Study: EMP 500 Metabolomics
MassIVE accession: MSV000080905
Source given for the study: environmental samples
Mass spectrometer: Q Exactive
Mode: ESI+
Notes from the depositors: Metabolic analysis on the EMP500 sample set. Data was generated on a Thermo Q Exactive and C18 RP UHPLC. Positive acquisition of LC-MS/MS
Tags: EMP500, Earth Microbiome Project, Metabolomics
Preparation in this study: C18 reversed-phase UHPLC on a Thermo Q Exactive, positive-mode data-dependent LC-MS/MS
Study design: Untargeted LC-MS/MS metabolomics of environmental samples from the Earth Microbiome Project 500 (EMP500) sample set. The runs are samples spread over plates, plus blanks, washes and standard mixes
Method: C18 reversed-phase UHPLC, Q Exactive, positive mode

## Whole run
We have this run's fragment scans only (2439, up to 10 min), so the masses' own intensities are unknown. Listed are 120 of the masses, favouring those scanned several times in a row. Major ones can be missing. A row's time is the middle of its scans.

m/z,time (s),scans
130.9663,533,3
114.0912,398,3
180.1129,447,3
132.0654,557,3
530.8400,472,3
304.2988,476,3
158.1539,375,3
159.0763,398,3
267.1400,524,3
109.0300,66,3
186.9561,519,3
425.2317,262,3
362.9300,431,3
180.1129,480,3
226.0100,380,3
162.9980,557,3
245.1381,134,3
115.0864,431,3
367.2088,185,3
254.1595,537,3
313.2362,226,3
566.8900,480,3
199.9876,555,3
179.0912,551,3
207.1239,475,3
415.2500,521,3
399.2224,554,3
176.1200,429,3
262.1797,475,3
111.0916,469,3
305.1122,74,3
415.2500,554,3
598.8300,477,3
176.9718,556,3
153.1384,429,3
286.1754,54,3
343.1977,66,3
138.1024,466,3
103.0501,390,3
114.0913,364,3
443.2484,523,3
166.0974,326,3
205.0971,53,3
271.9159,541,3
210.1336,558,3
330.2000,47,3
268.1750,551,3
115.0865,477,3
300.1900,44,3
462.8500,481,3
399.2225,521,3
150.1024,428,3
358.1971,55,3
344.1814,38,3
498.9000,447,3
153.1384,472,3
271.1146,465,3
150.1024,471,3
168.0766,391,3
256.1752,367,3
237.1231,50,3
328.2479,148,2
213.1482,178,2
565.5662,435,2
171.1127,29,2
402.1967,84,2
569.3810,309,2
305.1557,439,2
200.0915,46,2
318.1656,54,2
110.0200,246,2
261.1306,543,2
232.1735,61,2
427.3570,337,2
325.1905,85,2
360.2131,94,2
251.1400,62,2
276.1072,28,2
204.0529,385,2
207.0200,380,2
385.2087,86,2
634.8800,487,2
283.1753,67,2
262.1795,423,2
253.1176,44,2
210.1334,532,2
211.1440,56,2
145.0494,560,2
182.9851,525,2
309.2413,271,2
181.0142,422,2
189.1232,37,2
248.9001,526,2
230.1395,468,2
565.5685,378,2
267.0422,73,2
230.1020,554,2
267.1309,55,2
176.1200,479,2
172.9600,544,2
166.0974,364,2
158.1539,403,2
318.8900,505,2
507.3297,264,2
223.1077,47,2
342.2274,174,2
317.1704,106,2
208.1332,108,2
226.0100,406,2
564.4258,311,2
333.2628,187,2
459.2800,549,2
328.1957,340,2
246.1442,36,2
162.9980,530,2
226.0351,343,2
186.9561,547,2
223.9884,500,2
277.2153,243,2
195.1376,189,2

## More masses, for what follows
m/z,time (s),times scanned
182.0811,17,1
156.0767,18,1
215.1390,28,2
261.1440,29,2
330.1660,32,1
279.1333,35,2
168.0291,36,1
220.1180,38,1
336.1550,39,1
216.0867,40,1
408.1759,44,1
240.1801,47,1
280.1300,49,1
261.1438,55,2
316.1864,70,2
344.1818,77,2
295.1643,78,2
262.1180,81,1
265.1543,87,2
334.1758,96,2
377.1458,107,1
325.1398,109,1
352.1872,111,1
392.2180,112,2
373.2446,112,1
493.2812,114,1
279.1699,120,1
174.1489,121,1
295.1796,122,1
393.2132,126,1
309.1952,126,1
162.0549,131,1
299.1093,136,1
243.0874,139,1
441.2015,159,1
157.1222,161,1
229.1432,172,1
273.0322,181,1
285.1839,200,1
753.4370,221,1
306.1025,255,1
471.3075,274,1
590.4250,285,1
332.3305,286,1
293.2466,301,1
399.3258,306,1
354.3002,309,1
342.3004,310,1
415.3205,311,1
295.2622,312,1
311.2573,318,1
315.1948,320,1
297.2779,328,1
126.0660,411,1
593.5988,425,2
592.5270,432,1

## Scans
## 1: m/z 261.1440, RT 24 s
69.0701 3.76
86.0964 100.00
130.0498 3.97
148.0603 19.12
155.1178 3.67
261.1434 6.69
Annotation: Neutral formula C11H20N2O5 ([M+H]+); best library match Leu-Glu, SMILES C(N)(CC(C)C)C(=O)NC(CCC(=O)O)C(=O)O. The spectrum does not separate it from Isoleucylglutamate (CCC(C)C(N)C(=O)NC(CCC(=O)O)C(=O)O).
Annotated peaks: 261.1434 = C11H21N2O5+ precursor | 148.0603 = C5H10NO4+ | 130.0498 = C5H8NO3+ | 86.0964 = C5H12N+ | 69.0701 = C5H9+

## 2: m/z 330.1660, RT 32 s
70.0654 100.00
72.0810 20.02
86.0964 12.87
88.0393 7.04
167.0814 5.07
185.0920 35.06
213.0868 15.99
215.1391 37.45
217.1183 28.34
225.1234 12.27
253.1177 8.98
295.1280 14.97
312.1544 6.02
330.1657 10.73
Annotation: Tentatively Asp-Pro-Val, CC(C)C(NC(=O)C1CCCN1C(=O)C(N)CC(=O)O)C(=O)O or a related isomer (C14H23N3O6, [M+H]+). Estimated probability 0.65.
Annotated peaks: 330.1657 = C14H24N3O6+ precursor | 312.1544 = C14H22N3O5+ loss of H2O | 295.1280 = C14H19N2O5+ loss of H2O + NH3 | 253.1177 = C12H17N2O4+ loss of C2H7NO2 | 225.1234 = C11H17N2O3+ | 217.1183 = C9H17N2O4+ | 215.1391 = C10H19N2O3+ | 213.0868 = C9H13N2O4+ | 185.0920 = C8H13N2O3+ | 167.0814 = C8H11N2O2+ | 88.0393 = C3H6NO2+ | 86.0964 = C5H12N+ | 72.0810 = C4H10N+ | 70.0654 = C4H8N+

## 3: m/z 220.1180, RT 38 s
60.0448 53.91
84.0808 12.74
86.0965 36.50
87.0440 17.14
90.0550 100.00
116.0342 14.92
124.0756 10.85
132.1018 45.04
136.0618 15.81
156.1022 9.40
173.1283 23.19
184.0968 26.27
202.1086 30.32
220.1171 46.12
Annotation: [M+H]+ of C9H17NO5, probably pantothenic acid, CC(C)(CO)C(O)C(=O)NCCC(=O)O. Estimated probability 0.81.
Annotated peaks: 220.1171 = C9H18NO5+ precursor | 202.1086 = C9H16NO4+ loss of H2O | 184.0968 = C9H14NO3+ loss of 2 H2O | 156.1022 = C8H14NO2+ loss of CH2O2 + H2O | 132.1018 = C6H14NO2+ loss of C3H4O3 | 124.0756 = C7H10NO+ | 116.0342 = C4H6NO3+ from *C(=O)NCCC(=O)O | 90.0550 = C3H8NO2+ | 87.0440 = C4H7O2+ | 86.0965 = C5H12N+ | 84.0808 = C5H10N+ | 60.0448 = C2H6NO+
Ranked candidates for C9H17NO5 [M+H]+: pantothenic acid, CC(C)(CO)C(O)C(=O)NCCC(=O)O: 0.81 | other: 0.19

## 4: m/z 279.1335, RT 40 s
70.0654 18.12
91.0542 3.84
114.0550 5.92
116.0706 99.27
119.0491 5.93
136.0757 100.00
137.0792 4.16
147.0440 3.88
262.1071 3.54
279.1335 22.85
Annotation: C14H18N2O4, seen as [M+H]+. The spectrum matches tyrosyl-proline, NC(Cc1ccc(O)cc1)C(=O)N1CCCC1C(=O)O (MSI level 2).
Annotated peaks: 279.1335 = C14H19N2O4+ precursor | 262.1071 = C14H16NO4+ loss of NH3 | 147.0440 = C9H7O2+ | 136.0757 = C8H10NO+ tyrosine immonium | 119.0491 = C8H7O+ | 116.0706 = C5H10NO2+ from *N1CCCC1C(=O)O | 114.0550 = C5H8NO2+ from *N1CCCC1C(=O)O | 91.0542 = C7H7+ benzyl/tropylium | 70.0654 = C4H8N+ pyrrolinium (proline/pyrrolidine immonium)

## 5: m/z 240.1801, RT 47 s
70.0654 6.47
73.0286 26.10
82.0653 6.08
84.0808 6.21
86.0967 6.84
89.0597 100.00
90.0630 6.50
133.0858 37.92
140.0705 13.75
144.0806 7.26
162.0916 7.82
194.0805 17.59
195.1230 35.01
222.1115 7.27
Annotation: Tentatively 3,6,9,12-Tetraoxatetradecan-1-ol, CCOCCOCCOCCOCCO (C10H22O5, [M+NH4]+). Estimated probability 0.50. Class: Organooxygen compounds.
Annotated peaks: 195.1230 = C8H19O5+ loss of C2H7N | 89.0597 = C4H9O2+ | 73.0286 = C3H5O2+
Ranked candidates for C10H22O5 [M+NH4]+: 3,6,9,12-Tetraoxatetradecan-1-ol, CCOCCOCCOCCOCCO: 0.50 | other: 0.50

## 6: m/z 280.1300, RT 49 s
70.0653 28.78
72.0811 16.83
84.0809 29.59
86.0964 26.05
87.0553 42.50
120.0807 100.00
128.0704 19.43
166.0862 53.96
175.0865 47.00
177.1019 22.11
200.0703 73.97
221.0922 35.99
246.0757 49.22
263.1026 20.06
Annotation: C13H17N3O4, seen as [M+H]+. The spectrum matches asparaginyl-phenylalanine, NC(=O)CC(N)C(=O)NC(Cc1ccccc1)C(=O)O (MSI level 2).
Annotated peaks: 263.1026 = C13H15N2O4+ loss of NH3 | 221.0922 = C11H13N2O3+ from *C(N)C(=O)NC(Cc1ccccc1)C(=O)O | 200.0703 = C12H10NO2+ | 177.1019 = C10H13N2O+ | 175.0865 = C10H11N2O+ | 166.0862 = C9H12NO2+ from *NC(Cc1ccccc1)C(=O)O | 128.0704 = C6H10NO2+ | 120.0807 = C8H10N+ phenylalanine immonium | 87.0553 = C3H7N2O+ | 86.0964 = C5H12N+ | 84.0809 = C5H10N+ | 72.0811 = C4H10N+ | 70.0653 = C4H8N+

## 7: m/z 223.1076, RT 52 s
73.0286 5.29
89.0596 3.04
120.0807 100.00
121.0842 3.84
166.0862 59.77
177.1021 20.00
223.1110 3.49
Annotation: Neutral formula C11H14N2O3 ([M+H]+); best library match Glycyl-L-phenylalanine, SMILES NCC(=O)NC(Cc1ccccc1)C(=O)O.
Annotated peaks: 177.1021 = C10H13N2O+ loss of CH2O2 | 166.0862 = C9H12NO2+ from *NC(Cc1ccccc1)C(=O)O | 120.0807 = C8H10N+ phenylalanine immonium

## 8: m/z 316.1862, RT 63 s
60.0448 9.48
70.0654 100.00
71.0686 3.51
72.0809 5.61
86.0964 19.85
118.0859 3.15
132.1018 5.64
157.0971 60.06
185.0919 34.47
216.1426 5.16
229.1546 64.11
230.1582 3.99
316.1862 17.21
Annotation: Tentatively Ser-Pro-Ile, CCC(C)C(NC(=O)C1CCCN1C(=O)C(N)CO)C(=O)O or a related isomer (C14H25N3O5, [M+H]+). Estimated probability 0.55.
Annotated peaks: 316.1862 = C14H26N3O5+ precursor | 229.1546 = C11H21N2O3+ loss of C3H5NO2 | 185.0919 = C8H13N2O3+ | 157.0971 = C7H13N2O2+ | 132.1018 = C6H14NO2+ | 86.0964 = C5H12N+ | 72.0809 = C4H10N+ | 70.0654 = C4H8N+ | 60.0448 = C2H6NO+

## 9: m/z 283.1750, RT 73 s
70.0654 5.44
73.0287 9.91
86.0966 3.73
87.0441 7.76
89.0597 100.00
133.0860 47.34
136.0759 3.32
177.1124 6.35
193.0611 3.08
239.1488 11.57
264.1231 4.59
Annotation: C12H26O7, seen as [M+H]+. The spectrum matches Hexaethylene glycol, C(COCCOCCOCCO)OCCOCCO (MSI level 2).
Annotated peaks: 239.1488 = C10H23O6+ loss of C2H4O | 177.1124 = C8H17O4+ from *CCOCCOCCOCCO | 133.0860 = C6H13O3+ from *CCOCCOCCO | 89.0597 = C4H9O2+ from *CCOCCO | 87.0441 = C4H7O2+

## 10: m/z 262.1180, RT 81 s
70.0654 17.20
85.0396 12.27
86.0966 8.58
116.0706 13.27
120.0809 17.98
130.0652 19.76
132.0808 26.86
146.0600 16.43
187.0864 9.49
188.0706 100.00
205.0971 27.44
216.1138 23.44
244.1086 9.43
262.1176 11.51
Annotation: Tentatively Glycyl-tryptophan, NCC(=O)NC(Cc1c[nH]c2ccccc12)C(=O)O or a related isomer (C13H15N3O3, [M+H]+). Estimated probability 0.58.
Annotated peaks: 262.1176 = C13H16N3O3+ precursor | 244.1086 = C13H14N3O2+ loss of H2O | 216.1138 = C12H14N3O+ loss of CH2O2 | 205.0971 = C11H13N2O2+ loss of C2H3NO | 188.0706 = C11H10NO2+ loss of C2H6N2O | 187.0864 = C11H11N2O+ loss of C2H5NO2 | 146.0600 = C9H8NO+ | 132.0808 = C9H10N+ | 130.0652 = C9H8N+ | 120.0809 = C8H10N+ | 116.0706 = C5H10NO2+ | 86.0966 = C5H12N+ | 85.0396 = C3H5N2O+ | 70.0654 = C4H8N+

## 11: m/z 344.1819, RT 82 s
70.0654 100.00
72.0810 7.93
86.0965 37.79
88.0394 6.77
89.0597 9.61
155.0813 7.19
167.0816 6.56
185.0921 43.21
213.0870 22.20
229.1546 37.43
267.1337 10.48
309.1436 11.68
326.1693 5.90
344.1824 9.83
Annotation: Tentatively Asp-Pro-Ile, CCC(C)C(NC(=O)C1CCCN1C(=O)C(N)CC(=O)O)C(=O)O or a related isomer (C15H25N3O6, [M+H]+). Estimated probability 0.52.
Annotated peaks: 344.1824 = C15H26N3O6+ precursor | 326.1693 = C15H24N3O5+ loss of H2O | 309.1436 = C15H21N2O5+ loss of H2O + NH3 | 267.1337 = C13H19N2O4+ loss of C2H7NO2 | 229.1546 = C11H21N2O3+ | 213.0870 = C9H13N2O4+ | 185.0921 = C8H13N2O3+ | 167.0816 = C8H11N2O2+ | 155.0813 = C7H11N2O2+ | 89.0597 = C4H9O2+ | 88.0394 = C3H6NO2+ | 86.0965 = C5H12N+ | 72.0810 = C4H10N+ | 70.0654 = C4H8N+
Ranked candidates for C15H25N3O6 [M+H]+: Asp-Pro-Ile, CCC(C)C(NC(=O)C1CCCN1C(=O)C(N)CC(=O)O)C(=O)O: 0.24 | Asp-Pro-Leu, CC(C)CC(NC(=O)C1CCCN1C(=O)C(N)CC(=O)O)C(=O)O: 0.16 | other: 0.60

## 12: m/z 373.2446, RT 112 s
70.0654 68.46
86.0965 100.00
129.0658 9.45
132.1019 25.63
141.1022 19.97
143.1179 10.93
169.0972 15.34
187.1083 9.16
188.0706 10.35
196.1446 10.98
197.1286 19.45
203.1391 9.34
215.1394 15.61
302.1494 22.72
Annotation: Tentatively Gln-Leu-Ile, CCC(C)C(NC(=O)C(CC(C)C)NC(=O)C(N)CCC(N)=O)C(=O)O or a related isomer (C17H32N4O5, [M+H]+). Estimated probability 0.50.
Annotated peaks: 215.1394 = C10H19N2O3+ | 203.1391 = C9H19N2O3+ | 197.1286 = C10H17N2O2+ | 196.1446 = C10H18N3O+ | 188.0706 = C11H10NO2+ | 187.1083 = C8H15N2O3+ | 169.0972 = C8H13N2O2+ | 143.1179 = C7H15N2O+ | 141.1022 = C7H13N2O+ | 132.1019 = C6H14NO2+ | 129.0658 = C5H9N2O2+ | 86.0965 = C5H12N+ | 70.0654 = C4H8N+

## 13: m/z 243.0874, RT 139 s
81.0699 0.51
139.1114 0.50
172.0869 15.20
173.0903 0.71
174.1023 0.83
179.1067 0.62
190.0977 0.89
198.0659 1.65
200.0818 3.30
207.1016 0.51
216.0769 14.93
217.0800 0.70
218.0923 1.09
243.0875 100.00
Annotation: Putatively lumichrome (C12H10N4O2, [M+H]+): Cc1cc2nc3nc(O)nc(O)c3nc2cc1C.
Annotated peaks: 243.0875 = C12H11N4O2+ precursor | 216.0769 = C11H10N3O2+ loss of HCN | 200.0818 = C11H10N3O+ loss of HNCO | 198.0659 = C11H8N3O+ loss of CH3NO | 172.0869 = C10H10N3+ loss of C2HNO2

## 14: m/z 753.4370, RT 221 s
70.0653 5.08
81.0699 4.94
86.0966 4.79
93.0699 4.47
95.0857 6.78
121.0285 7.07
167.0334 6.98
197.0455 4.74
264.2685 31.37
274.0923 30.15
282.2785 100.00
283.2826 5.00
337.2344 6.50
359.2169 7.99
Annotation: Tentatively CCCCCCCCCCCCCC=CC(O)C(N)COC1OC(CO)C(O)C(OC2(C(=O)O)CC(O)C(NC(C)=O)C(C(O)C(O)CO)O2)C1O or a related isomer (C35H64N2O15, [M+H]+). Estimated probability 0.51.
Annotated peaks: 359.2169 = C17H31N2O6+ | 337.2344 = C15H33N2O6+ | 282.2785 = C18H36NO+ | 274.0923 = C11H16NO7+ | 264.2685 = C18H34N+ | 197.0455 = C9H9O5+ | 167.0334 = C8H7O4+ | 121.0285 = C7H5O2+ | 95.0857 = C7H11+ | 93.0699 = C7H9+ | 86.0966 = C5H12N+ | 81.0699 = C6H9+ | 70.0653 = C4H8N+
Ranked candidates for C35H64N2O15 [M+H]+: CCCCCCCCCCCCCC=CC(O)C(N)COC1OC(CO)C(O)C(OC2(C(=O)O)CC(O)C(NC(C)=O)C(C(O)C(O)CO)O2)C1O: 0.30 | CCCCCCCCCCCCCC=CC(O)C(N)COC1OC(COC2(C(=O)O)CC(O)C(NC(C)=O)C(C(O)C(O)CO)O2)C(O)C(O)C1O: 0.24 | other: 0.46

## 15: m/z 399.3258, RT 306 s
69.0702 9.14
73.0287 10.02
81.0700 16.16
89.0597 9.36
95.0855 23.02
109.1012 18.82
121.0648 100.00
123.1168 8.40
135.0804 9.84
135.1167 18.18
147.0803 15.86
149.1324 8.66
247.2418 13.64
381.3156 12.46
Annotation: Tentatively CC(C)CCCC(C)(O)C1CCC2C3CCC4=CC(=O)C=CC4(C)C3CCC21C or a related isomer (C27H42O2, [M+H]+). Estimated probability 0.50.
Annotated peaks: 381.3156 = C27H41O+ loss of H2O | 247.2418 = C18H31+ | 149.1324 = C11H17+ | 147.0803 = C10H11O+ | 135.1167 = C10H15+ | 135.0804 = C9H11O+ | 123.1168 = C9H15+ | 121.0648 = C8H9O+ | 109.1012 = C8H13+ | 95.0855 = C7H11+ | 81.0700 = C6H9+ | 73.0287 = C3H5O2+ | 69.0702 = C5H9+
Ranked candidates for C27H42O2 [M+H]+: CC(C)CCCC(C)(O)C1CCC2C3CCC4=CC(=O)C=CC4(C)C3CCC21C: 0.18 | 25-hydroxycholest-1,4-dien-3-one, CC(CCCC(C)(C)O)C1CCC2C3CCC4=CC(=O)C=CC4(C)C3CCC12C: 0.06 | other: 0.76

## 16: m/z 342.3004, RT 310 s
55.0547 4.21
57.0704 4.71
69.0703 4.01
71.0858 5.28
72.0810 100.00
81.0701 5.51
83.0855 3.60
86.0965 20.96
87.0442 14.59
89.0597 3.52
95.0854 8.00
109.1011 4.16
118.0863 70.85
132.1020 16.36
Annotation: Tentatively Leu-C14:0, CCCCCCCCCCCCCC(=O)NC(CC(C)C)C(=O)O or a related isomer (C20H39NO3, [M+H]+). Estimated probability 0.68. Class: Carboxylic acids and derivatives.
Annotated peaks: 132.1020 = C6H14NO2+ | 118.0863 = C5H12NO2+ | 109.1011 = C8H13+ | 95.0854 = C7H11+ | 87.0442 = C4H7O2+ | 86.0965 = C5H12N+ | 81.0701 = C6H9+ | 72.0810 = C4H10N+ | 71.0858 = C5H11+ | 69.0703 = C5H9+ | 57.0704 = C4H9+ | 55.0547 = C4H7+

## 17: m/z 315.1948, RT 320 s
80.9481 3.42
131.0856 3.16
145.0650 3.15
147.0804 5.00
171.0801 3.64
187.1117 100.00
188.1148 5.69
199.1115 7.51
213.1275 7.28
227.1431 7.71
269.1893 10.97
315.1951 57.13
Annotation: 1,4a-dimethyl-9-oxo-7-propan-2-yl-3,4,10,10a-tetrahydro-2H-phenanthrene-1-carboxylic acid, C20H26O3, [M+H]+, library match (level 2). SMILES CC(C)c1ccc2c(c1)C(=O)CC1C(C)(C(=O)O)CCCC21C.
Annotated peaks: 315.1951 = C20H27O3+ precursor | 269.1893 = C19H25O+ loss of CH2O2 | 227.1431 = C16H19O+ loss of C4H8O2 | 213.1275 = C15H17O+ | 199.1115 = C14H15O+ | 187.1117 = C13H15O+ | 171.0801 = C12H11O+ | 147.0804 = C10H11O+ | 145.0650 = C10H9O+ | 131.0856 = C10H11+

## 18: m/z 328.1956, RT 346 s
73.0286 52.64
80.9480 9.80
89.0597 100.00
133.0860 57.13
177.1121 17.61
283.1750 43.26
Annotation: [M+NH4]+ of C13H26O8, probably O=COCCOCCOCCOCCOCCOCCO. Estimated probability 0.75.
Annotated peaks: 283.1750 = C12H27O7+ loss of CH3NO | 177.1121 = C8H17O4+ from *CCOCCOCCOCCO | 133.0860 = C6H13O3+ from *CCOCCOCCO | 89.0597 = C4H9O2+ from *CCOCCO | 73.0286 = C3H5O2+
Ranked candidates for C13H26O8 [M+NH4]+: O=COCCOCCOCCOCCOCCOCCO: 0.75 | other: 0.25

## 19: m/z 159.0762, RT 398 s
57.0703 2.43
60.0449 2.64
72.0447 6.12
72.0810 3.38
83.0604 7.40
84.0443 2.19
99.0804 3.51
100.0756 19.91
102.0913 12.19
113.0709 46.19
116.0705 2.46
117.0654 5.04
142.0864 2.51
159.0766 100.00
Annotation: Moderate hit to 5-hydroxyectoine, CC1=NC(C(=O)O)C(O)CN1; C6H10N2O3 as [M+H]+. The formula is firmer than the structure.
Annotated peaks: 159.0766 = C6H11N2O3+ precursor | 117.0654 = C4H9N2O2+ loss of C2H2O | 113.0709 = C5H9N2O+ loss of CH2O2 | 84.0443 = C4H6NO+ loss of C2H5NO2 | 83.0604 = C4H7N2+ loss of C2H4O3 | 72.0447 = C3H6NO+ loss of C3H5NO2 | 60.0449 = C2H6NO+ loss of C4H5NO2

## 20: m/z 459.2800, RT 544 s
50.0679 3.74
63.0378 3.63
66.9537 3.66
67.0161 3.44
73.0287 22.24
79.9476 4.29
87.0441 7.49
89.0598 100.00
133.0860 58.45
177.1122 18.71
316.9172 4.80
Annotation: Likely decaethylene glycol, OCCOCCOCCOCCOCCOCCOCCOCCOCCOCCO or a close isomer (C20H42O11, [M+H]+). Estimated probability 0.88.
Annotated peaks: 177.1122 = C8H17O4+ | 133.0860 = C6H13O3+ | 89.0598 = C4H9O2+ | 87.0441 = C4H7O2+ | 73.0287 = C3H5O2+
Ranked candidates for C20H42O11 [M+H]+: decaethylene glycol, OCCOCCOCCOCCOCCOCCOCCOCCOCCOCCO: 0.45 | other: 0.55

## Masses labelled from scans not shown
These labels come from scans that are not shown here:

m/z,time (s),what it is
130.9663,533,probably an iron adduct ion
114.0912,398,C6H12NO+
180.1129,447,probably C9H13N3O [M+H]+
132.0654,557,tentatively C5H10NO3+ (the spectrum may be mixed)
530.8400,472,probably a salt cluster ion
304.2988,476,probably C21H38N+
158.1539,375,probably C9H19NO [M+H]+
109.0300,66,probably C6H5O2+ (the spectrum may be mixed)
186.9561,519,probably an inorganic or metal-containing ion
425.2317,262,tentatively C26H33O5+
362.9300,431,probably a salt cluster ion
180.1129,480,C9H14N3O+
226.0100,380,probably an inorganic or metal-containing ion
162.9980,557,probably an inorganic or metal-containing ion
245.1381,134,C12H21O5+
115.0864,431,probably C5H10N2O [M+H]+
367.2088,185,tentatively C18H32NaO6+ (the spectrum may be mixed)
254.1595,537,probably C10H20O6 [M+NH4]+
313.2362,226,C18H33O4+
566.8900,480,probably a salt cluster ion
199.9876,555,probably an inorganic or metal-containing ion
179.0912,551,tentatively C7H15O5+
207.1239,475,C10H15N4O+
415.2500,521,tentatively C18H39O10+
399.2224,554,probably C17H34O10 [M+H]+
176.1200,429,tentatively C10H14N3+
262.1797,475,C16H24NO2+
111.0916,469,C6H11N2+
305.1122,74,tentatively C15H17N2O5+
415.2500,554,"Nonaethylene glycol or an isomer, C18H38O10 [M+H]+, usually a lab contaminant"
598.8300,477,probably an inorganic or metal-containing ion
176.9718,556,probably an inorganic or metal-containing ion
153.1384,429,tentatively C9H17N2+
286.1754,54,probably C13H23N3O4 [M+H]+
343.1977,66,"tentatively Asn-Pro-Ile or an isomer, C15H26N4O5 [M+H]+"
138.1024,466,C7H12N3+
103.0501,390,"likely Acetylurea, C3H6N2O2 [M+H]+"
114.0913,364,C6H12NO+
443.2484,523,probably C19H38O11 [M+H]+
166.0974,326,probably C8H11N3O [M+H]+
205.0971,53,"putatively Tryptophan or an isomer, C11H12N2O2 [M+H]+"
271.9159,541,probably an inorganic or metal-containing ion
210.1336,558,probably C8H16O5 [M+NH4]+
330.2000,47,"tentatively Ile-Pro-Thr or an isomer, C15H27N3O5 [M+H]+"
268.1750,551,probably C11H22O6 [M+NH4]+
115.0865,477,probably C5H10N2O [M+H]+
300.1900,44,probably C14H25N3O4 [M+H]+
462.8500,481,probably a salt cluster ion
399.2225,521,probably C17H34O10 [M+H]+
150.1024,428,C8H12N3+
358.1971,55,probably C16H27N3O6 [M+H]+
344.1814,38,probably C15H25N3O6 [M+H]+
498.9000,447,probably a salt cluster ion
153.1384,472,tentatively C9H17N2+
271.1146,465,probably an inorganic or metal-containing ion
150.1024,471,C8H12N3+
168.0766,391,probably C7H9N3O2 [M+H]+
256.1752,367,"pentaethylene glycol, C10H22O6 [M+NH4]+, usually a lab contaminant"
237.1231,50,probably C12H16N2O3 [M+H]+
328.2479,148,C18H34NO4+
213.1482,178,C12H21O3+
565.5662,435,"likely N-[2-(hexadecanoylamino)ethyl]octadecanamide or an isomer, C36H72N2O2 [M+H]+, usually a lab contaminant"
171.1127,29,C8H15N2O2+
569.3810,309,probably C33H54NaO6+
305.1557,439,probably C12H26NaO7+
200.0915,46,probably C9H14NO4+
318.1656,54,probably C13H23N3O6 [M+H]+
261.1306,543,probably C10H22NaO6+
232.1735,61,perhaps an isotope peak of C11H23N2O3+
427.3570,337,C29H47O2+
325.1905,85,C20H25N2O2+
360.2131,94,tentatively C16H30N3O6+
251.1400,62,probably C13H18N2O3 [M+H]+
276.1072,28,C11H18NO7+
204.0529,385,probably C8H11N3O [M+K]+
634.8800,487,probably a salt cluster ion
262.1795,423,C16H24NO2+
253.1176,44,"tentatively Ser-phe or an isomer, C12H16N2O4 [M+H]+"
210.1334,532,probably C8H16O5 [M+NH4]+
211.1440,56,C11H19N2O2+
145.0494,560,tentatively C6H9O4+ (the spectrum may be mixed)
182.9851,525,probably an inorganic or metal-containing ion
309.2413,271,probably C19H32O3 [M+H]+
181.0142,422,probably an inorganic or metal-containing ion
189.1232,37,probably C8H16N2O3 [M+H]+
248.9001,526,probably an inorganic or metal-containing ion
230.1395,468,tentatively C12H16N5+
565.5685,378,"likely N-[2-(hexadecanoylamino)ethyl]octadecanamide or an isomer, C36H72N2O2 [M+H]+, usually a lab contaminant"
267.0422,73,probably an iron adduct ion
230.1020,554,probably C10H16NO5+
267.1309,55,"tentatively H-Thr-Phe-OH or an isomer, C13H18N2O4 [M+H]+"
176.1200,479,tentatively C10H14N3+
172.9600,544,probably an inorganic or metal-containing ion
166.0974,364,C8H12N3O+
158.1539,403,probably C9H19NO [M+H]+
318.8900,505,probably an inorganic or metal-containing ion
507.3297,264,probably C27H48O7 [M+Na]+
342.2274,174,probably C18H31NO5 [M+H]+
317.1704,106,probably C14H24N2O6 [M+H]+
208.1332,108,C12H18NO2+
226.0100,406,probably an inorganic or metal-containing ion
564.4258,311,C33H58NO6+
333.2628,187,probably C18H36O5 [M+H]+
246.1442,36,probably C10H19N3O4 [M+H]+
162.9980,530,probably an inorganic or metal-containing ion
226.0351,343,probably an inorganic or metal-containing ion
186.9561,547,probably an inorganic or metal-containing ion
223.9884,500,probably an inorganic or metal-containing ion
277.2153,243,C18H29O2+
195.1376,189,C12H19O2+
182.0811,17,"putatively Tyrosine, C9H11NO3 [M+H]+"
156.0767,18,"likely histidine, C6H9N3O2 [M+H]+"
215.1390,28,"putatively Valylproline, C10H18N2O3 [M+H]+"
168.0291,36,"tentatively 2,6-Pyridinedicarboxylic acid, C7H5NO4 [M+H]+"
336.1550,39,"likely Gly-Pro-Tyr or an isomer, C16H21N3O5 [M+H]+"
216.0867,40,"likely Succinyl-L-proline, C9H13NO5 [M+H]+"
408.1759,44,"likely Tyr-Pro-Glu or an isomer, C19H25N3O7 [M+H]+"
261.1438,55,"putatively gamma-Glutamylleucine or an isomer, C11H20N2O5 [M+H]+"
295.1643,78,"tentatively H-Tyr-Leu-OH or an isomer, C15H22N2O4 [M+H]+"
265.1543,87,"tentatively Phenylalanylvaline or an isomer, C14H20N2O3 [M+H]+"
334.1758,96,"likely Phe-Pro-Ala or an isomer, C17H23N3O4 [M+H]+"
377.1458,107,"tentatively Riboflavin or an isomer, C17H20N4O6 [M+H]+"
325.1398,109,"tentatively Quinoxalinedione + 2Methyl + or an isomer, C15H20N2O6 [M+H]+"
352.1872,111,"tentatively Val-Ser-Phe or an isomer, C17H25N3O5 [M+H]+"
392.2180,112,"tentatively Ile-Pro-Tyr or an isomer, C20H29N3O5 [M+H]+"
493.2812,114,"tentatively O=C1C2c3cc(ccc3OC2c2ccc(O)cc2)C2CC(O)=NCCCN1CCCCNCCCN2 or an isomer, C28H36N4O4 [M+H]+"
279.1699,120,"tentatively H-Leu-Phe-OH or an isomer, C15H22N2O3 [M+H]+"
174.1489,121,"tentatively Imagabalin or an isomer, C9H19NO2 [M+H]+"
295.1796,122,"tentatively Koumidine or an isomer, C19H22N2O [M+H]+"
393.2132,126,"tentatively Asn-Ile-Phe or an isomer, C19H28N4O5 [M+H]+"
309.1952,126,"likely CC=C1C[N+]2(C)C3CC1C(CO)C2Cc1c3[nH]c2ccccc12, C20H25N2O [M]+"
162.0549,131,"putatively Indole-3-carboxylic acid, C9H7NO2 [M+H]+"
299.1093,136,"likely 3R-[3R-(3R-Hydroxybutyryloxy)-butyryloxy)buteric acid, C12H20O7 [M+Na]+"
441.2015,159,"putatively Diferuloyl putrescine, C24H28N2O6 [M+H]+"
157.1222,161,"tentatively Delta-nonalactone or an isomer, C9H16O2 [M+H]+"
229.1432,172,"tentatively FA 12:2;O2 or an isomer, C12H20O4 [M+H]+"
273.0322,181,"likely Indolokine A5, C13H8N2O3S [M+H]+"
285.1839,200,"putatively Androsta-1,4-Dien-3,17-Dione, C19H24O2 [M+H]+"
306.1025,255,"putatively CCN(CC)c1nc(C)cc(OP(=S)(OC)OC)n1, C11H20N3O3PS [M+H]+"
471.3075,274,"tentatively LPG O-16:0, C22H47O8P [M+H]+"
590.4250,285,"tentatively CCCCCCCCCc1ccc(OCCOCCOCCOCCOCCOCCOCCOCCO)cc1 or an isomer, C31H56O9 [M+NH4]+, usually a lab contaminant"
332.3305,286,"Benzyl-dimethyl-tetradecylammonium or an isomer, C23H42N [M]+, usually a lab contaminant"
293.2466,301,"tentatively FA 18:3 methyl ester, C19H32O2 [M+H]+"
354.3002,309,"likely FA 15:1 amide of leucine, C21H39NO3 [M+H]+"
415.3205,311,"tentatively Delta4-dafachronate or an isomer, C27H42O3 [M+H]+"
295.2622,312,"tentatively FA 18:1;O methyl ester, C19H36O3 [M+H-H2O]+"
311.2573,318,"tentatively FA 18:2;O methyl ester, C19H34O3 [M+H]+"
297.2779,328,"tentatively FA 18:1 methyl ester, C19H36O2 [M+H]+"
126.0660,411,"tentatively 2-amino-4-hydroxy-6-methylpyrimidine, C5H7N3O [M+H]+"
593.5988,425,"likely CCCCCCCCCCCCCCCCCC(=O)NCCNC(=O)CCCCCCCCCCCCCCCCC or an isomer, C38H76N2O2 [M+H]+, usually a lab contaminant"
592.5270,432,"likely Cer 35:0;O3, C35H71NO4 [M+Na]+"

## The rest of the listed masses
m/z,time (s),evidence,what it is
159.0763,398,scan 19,"tentatively 5-hydroxyectoine or an isomer, C6H10N2O3 [M+H]+"
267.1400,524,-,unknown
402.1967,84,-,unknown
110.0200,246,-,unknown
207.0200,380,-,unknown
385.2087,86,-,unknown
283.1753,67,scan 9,"putatively Hexaethylene glycol, C12H26O7 [M+H]+, usually a lab contaminant"
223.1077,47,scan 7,"putatively Glycyl-L-phenylalanine, C11H14N2O3 [M+H]+"
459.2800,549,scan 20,"likely decaethylene glycol or an isomer, C20H42O11 [M+H]+, usually a lab contaminant"
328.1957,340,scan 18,"likely O=COCCOCCOCCOCCOCCOCCO, C13H26O8 [M+NH4]+, usually a lab contaminant"
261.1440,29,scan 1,"putatively Leu-Glu or an isomer, C11H20N2O5 [M+H]+"
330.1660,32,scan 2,"tentatively Asp-Pro-Val or an isomer, C14H23N3O6 [M+H]+"
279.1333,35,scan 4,"putatively tyrosyl-proline, C14H18N2O4 [M+H]+"
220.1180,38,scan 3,"likely pantothenic acid, C9H17NO5 [M+H]+"
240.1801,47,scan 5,"tentatively 3,6,9,12-Tetraoxatetradecan-1-ol, C10H22O5 [M+NH4]+, usually a lab contaminant"
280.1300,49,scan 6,"putatively asparaginyl-phenylalanine, C13H17N3O4 [M+H]+"
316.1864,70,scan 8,"tentatively Ser-Pro-Ile or an isomer, C14H25N3O5 [M+H]+"
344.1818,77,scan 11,"tentatively Asp-Pro-Ile or an isomer, C15H25N3O6 [M+H]+"
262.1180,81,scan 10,"tentatively Glycyl-tryptophan or an isomer, C13H15N3O3 [M+H]+"
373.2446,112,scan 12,"tentatively Gln-Leu-Ile or an isomer, C17H32N4O5 [M+H]+"
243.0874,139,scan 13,"putatively lumichrome, C12H10N4O2 [M+H]+"
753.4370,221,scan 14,"tentatively CCCCCCCCCCCCCC=CC(O)C(N)COC1OC(CO)C(O)C(OC2(C(=O)O)CC(O)C(NC(C)=O)C(C(O)C(O)CO)O2)C1O or an isomer, C35H64N2O15 [M+H]+"
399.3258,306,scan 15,"tentatively CC(C)CCCC(C)(O)C1CCC2C3CCC4=CC(=O)C=CC4(C)C3CCC21C or an isomer, C27H42O2 [M+H]+"
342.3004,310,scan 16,"tentatively Leu-C14:0 or an isomer, C20H39NO3 [M+H]+"
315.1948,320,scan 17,"putatively 1,4a-dimethyl-9-oxo-7-propan-2-yl-3,4,10,10a-tetrahydro-2H-phenanthrene-1-carboxylic acid, C20H26O3 [M+H]+"

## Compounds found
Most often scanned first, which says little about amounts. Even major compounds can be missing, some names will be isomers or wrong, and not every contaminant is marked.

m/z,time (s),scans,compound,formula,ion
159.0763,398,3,tentatively 5-hydroxyectoine or an isomer,C6H10N2O3,[M+H]+
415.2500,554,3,"Nonaethylene glycol or an isomer, usually a lab contaminant",C18H38O10,[M+H]+
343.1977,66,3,tentatively Asn-Pro-Ile or an isomer,C15H26N4O5,[M+H]+
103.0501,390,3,likely Acetylurea,C3H6N2O2,[M+H]+
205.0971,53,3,putatively Tryptophan or an isomer,C11H12N2O2,[M+H]+
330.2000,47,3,tentatively Ile-Pro-Thr or an isomer,C15H27N3O5,[M+H]+
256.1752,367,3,"pentaethylene glycol, usually a lab contaminant",C10H22O6,[M+NH4]+
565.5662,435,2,"likely N-[2-(hexadecanoylamino)ethyl]octadecanamide or an isomer, usually a lab contaminant",C36H72N2O2,[M+H]+
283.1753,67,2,"putatively Hexaethylene glycol, usually a lab contaminant",C12H26O7,[M+H]+
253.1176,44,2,tentatively Ser-phe or an isomer,C12H16N2O4,[M+H]+
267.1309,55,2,tentatively H-Thr-Phe-OH or an isomer,C13H18N2O4,[M+H]+
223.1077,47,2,putatively Glycyl-L-phenylalanine,C11H14N2O3,[M+H]+
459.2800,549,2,"likely decaethylene glycol or an isomer, usually a lab contaminant",C20H42O11,[M+H]+
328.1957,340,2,"likely O=COCCOCCOCCOCCOCCOCCO, usually a lab contaminant",C13H26O8,[M+NH4]+
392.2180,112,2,tentatively Ile-Pro-Tyr or an isomer,C20H29N3O5,[M+H]+
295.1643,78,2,tentatively H-Tyr-Leu-OH or an isomer,C15H22N2O4,[M+H]+
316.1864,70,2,tentatively Ser-Pro-Ile or an isomer,C14H25N3O5,[M+H]+
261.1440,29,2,putatively Leu-Glu or an isomer,C11H20N2O5,[M+H]+
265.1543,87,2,tentatively Phenylalanylvaline or an isomer,C14H20N2O3,[M+H]+
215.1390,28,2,putatively Valylproline,C10H18N2O3,[M+H]+
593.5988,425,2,"likely CCCCCCCCCCCCCCCCCC(=O)NCCNC(=O)CCCCCCCCCCCCCCCCC or an isomer, usually a lab contaminant",C38H76N2O2,[M+H]+
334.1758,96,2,likely Phe-Pro-Ala or an isomer,C17H23N3O4,[M+H]+
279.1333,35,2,putatively tyrosyl-proline,C14H18N2O4,[M+H]+
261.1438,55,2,putatively gamma-Glutamylleucine or an isomer,C11H20N2O5,[M+H]+
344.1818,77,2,tentatively Asp-Pro-Ile or an isomer,C15H25N3O6,[M+H]+
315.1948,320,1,"putatively 1,4a-dimethyl-9-oxo-7-propan-2-yl-3,4,10,10a-tetrahydro-2H-phenanthrene-1-carboxylic acid",C20H26O3,[M+H]+
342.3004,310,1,tentatively Leu-C14:0 or an isomer,C20H39NO3,[M+H]+
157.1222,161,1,tentatively Delta-nonalactone or an isomer,C9H16O2,[M+H]+
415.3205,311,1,tentatively Delta4-dafachronate or an isomer,C27H42O3,[M+H]+
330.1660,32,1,tentatively Asp-Pro-Val or an isomer,C14H23N3O6,[M+H]+
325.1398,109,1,tentatively Quinoxalinedione + 2Methyl + or an isomer,C15H20N2O6,[M+H]+
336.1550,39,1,likely Gly-Pro-Tyr or an isomer,C16H21N3O5,[M+H]+
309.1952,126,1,likely CC=C1C[N+]2(C)C3CC1C(CO)C2Cc1c3[nH]c2ccccc12,C20H25N2O,[M]+
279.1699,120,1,tentatively H-Leu-Phe-OH or an isomer,C15H22N2O3,[M+H]+
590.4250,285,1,"tentatively CCCCCCCCCc1ccc(OCCOCCOCCOCCOCCOCCOCCOCCO)cc1 or an isomer, usually a lab contaminant",C31H56O9,[M+NH4]+
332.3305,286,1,"Benzyl-dimethyl-tetradecylammonium or an isomer, usually a lab contaminant",C23H42N,[M]+
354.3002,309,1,likely FA 15:1 amide of leucine,C21H39NO3,[M+H]+
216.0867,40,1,likely Succinyl-L-proline,C9H13NO5,[M+H]+
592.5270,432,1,likely Cer 35:0;O3,C35H71NO4,[M+Na]+
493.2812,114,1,tentatively O=C1C2c3cc(ccc3OC2c2ccc(O)cc2)C2CC(O)=NCCCN1CCCCNCCCN2 or an isomer,C28H36N4O4,[M+H]+
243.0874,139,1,putatively lumichrome,C12H10N4O2,[M+H]+
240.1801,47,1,"tentatively 3,6,9,12-Tetraoxatetradecan-1-ol, usually a lab contaminant",C10H22O5,[M+NH4]+
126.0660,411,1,tentatively 2-amino-4-hydroxy-6-methylpyrimidine,C5H7N3O,[M+H]+
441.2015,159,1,putatively Diferuloyl putrescine,C24H28N2O6,[M+H]+
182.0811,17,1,putatively Tyrosine,C9H11NO3,[M+H]+
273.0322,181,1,likely Indolokine A5,C13H8N2O3S,[M+H]+
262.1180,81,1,tentatively Glycyl-tryptophan or an isomer,C13H15N3O3,[M+H]+
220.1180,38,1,likely pantothenic acid,C9H17NO5,[M+H]+
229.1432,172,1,tentatively FA 12:2;O2 or an isomer,C12H20O4,[M+H]+
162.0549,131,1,putatively Indole-3-carboxylic acid,C9H7NO2,[M+H]+
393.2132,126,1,tentatively Asn-Ile-Phe or an isomer,C19H28N4O5,[M+H]+
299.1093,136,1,likely 3R-[3R-(3R-Hydroxybutyryloxy)-butyryloxy)buteric acid,C12H20O7,[M+Na]+
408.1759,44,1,likely Tyr-Pro-Glu or an isomer,C19H25N3O7,[M+H]+
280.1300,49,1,putatively asparaginyl-phenylalanine,C13H17N3O4,[M+H]+
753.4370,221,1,tentatively CCCCCCCCCCCCCC=CC(O)C(N)COC1OC(CO)C(O)C(OC2(C(=O)O)CC(O)C(NC(C)=O)C(C(O)C(O)CO)O2)C1O or an isomer,C35H64N2O15,[M+H]+
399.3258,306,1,tentatively CC(C)CCCC(C)(O)C1CCC2C3CCC4=CC(=O)C=CC4(C)C3CCC21C or an isomer,C27H42O2,[M+H]+
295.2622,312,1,tentatively FA 18:1;O methyl ester,C19H36O3,[M+H-H2O]+
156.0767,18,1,likely histidine,C6H9N3O2,[M+H]+
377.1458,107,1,tentatively Riboflavin or an isomer,C17H20N4O6,[M+H]+
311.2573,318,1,tentatively FA 18:2;O methyl ester,C19H34O3,[M+H]+
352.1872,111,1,tentatively Val-Ser-Phe or an isomer,C17H25N3O5,[M+H]+
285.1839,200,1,"putatively Androsta-1,4-Dien-3,17-Dione",C19H24O2,[M+H]+
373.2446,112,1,tentatively Gln-Leu-Ile or an isomer,C17H32N4O5,[M+H]+
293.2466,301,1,tentatively FA 18:3 methyl ester,C19H32O2,[M+H]+
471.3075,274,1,tentatively LPG O-16:0,C22H47O8P,[M+H]+
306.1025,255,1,putatively CCN(CC)c1nc(C)cc(OP(=S)(OC)OC)n1,C11H20N3O3PS,[M+H]+
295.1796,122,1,tentatively Koumidine or an isomer,C19H22N2O,[M+H]+
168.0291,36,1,"tentatively 2,6-Pyridinedicarboxylic acid",C7H5NO4,[M+H]+
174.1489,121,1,tentatively Imagabalin or an isomer,C9H19NO2,[M+H]+
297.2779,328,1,tentatively FA 18:1 methyl ester,C19H36O2,[M+H]+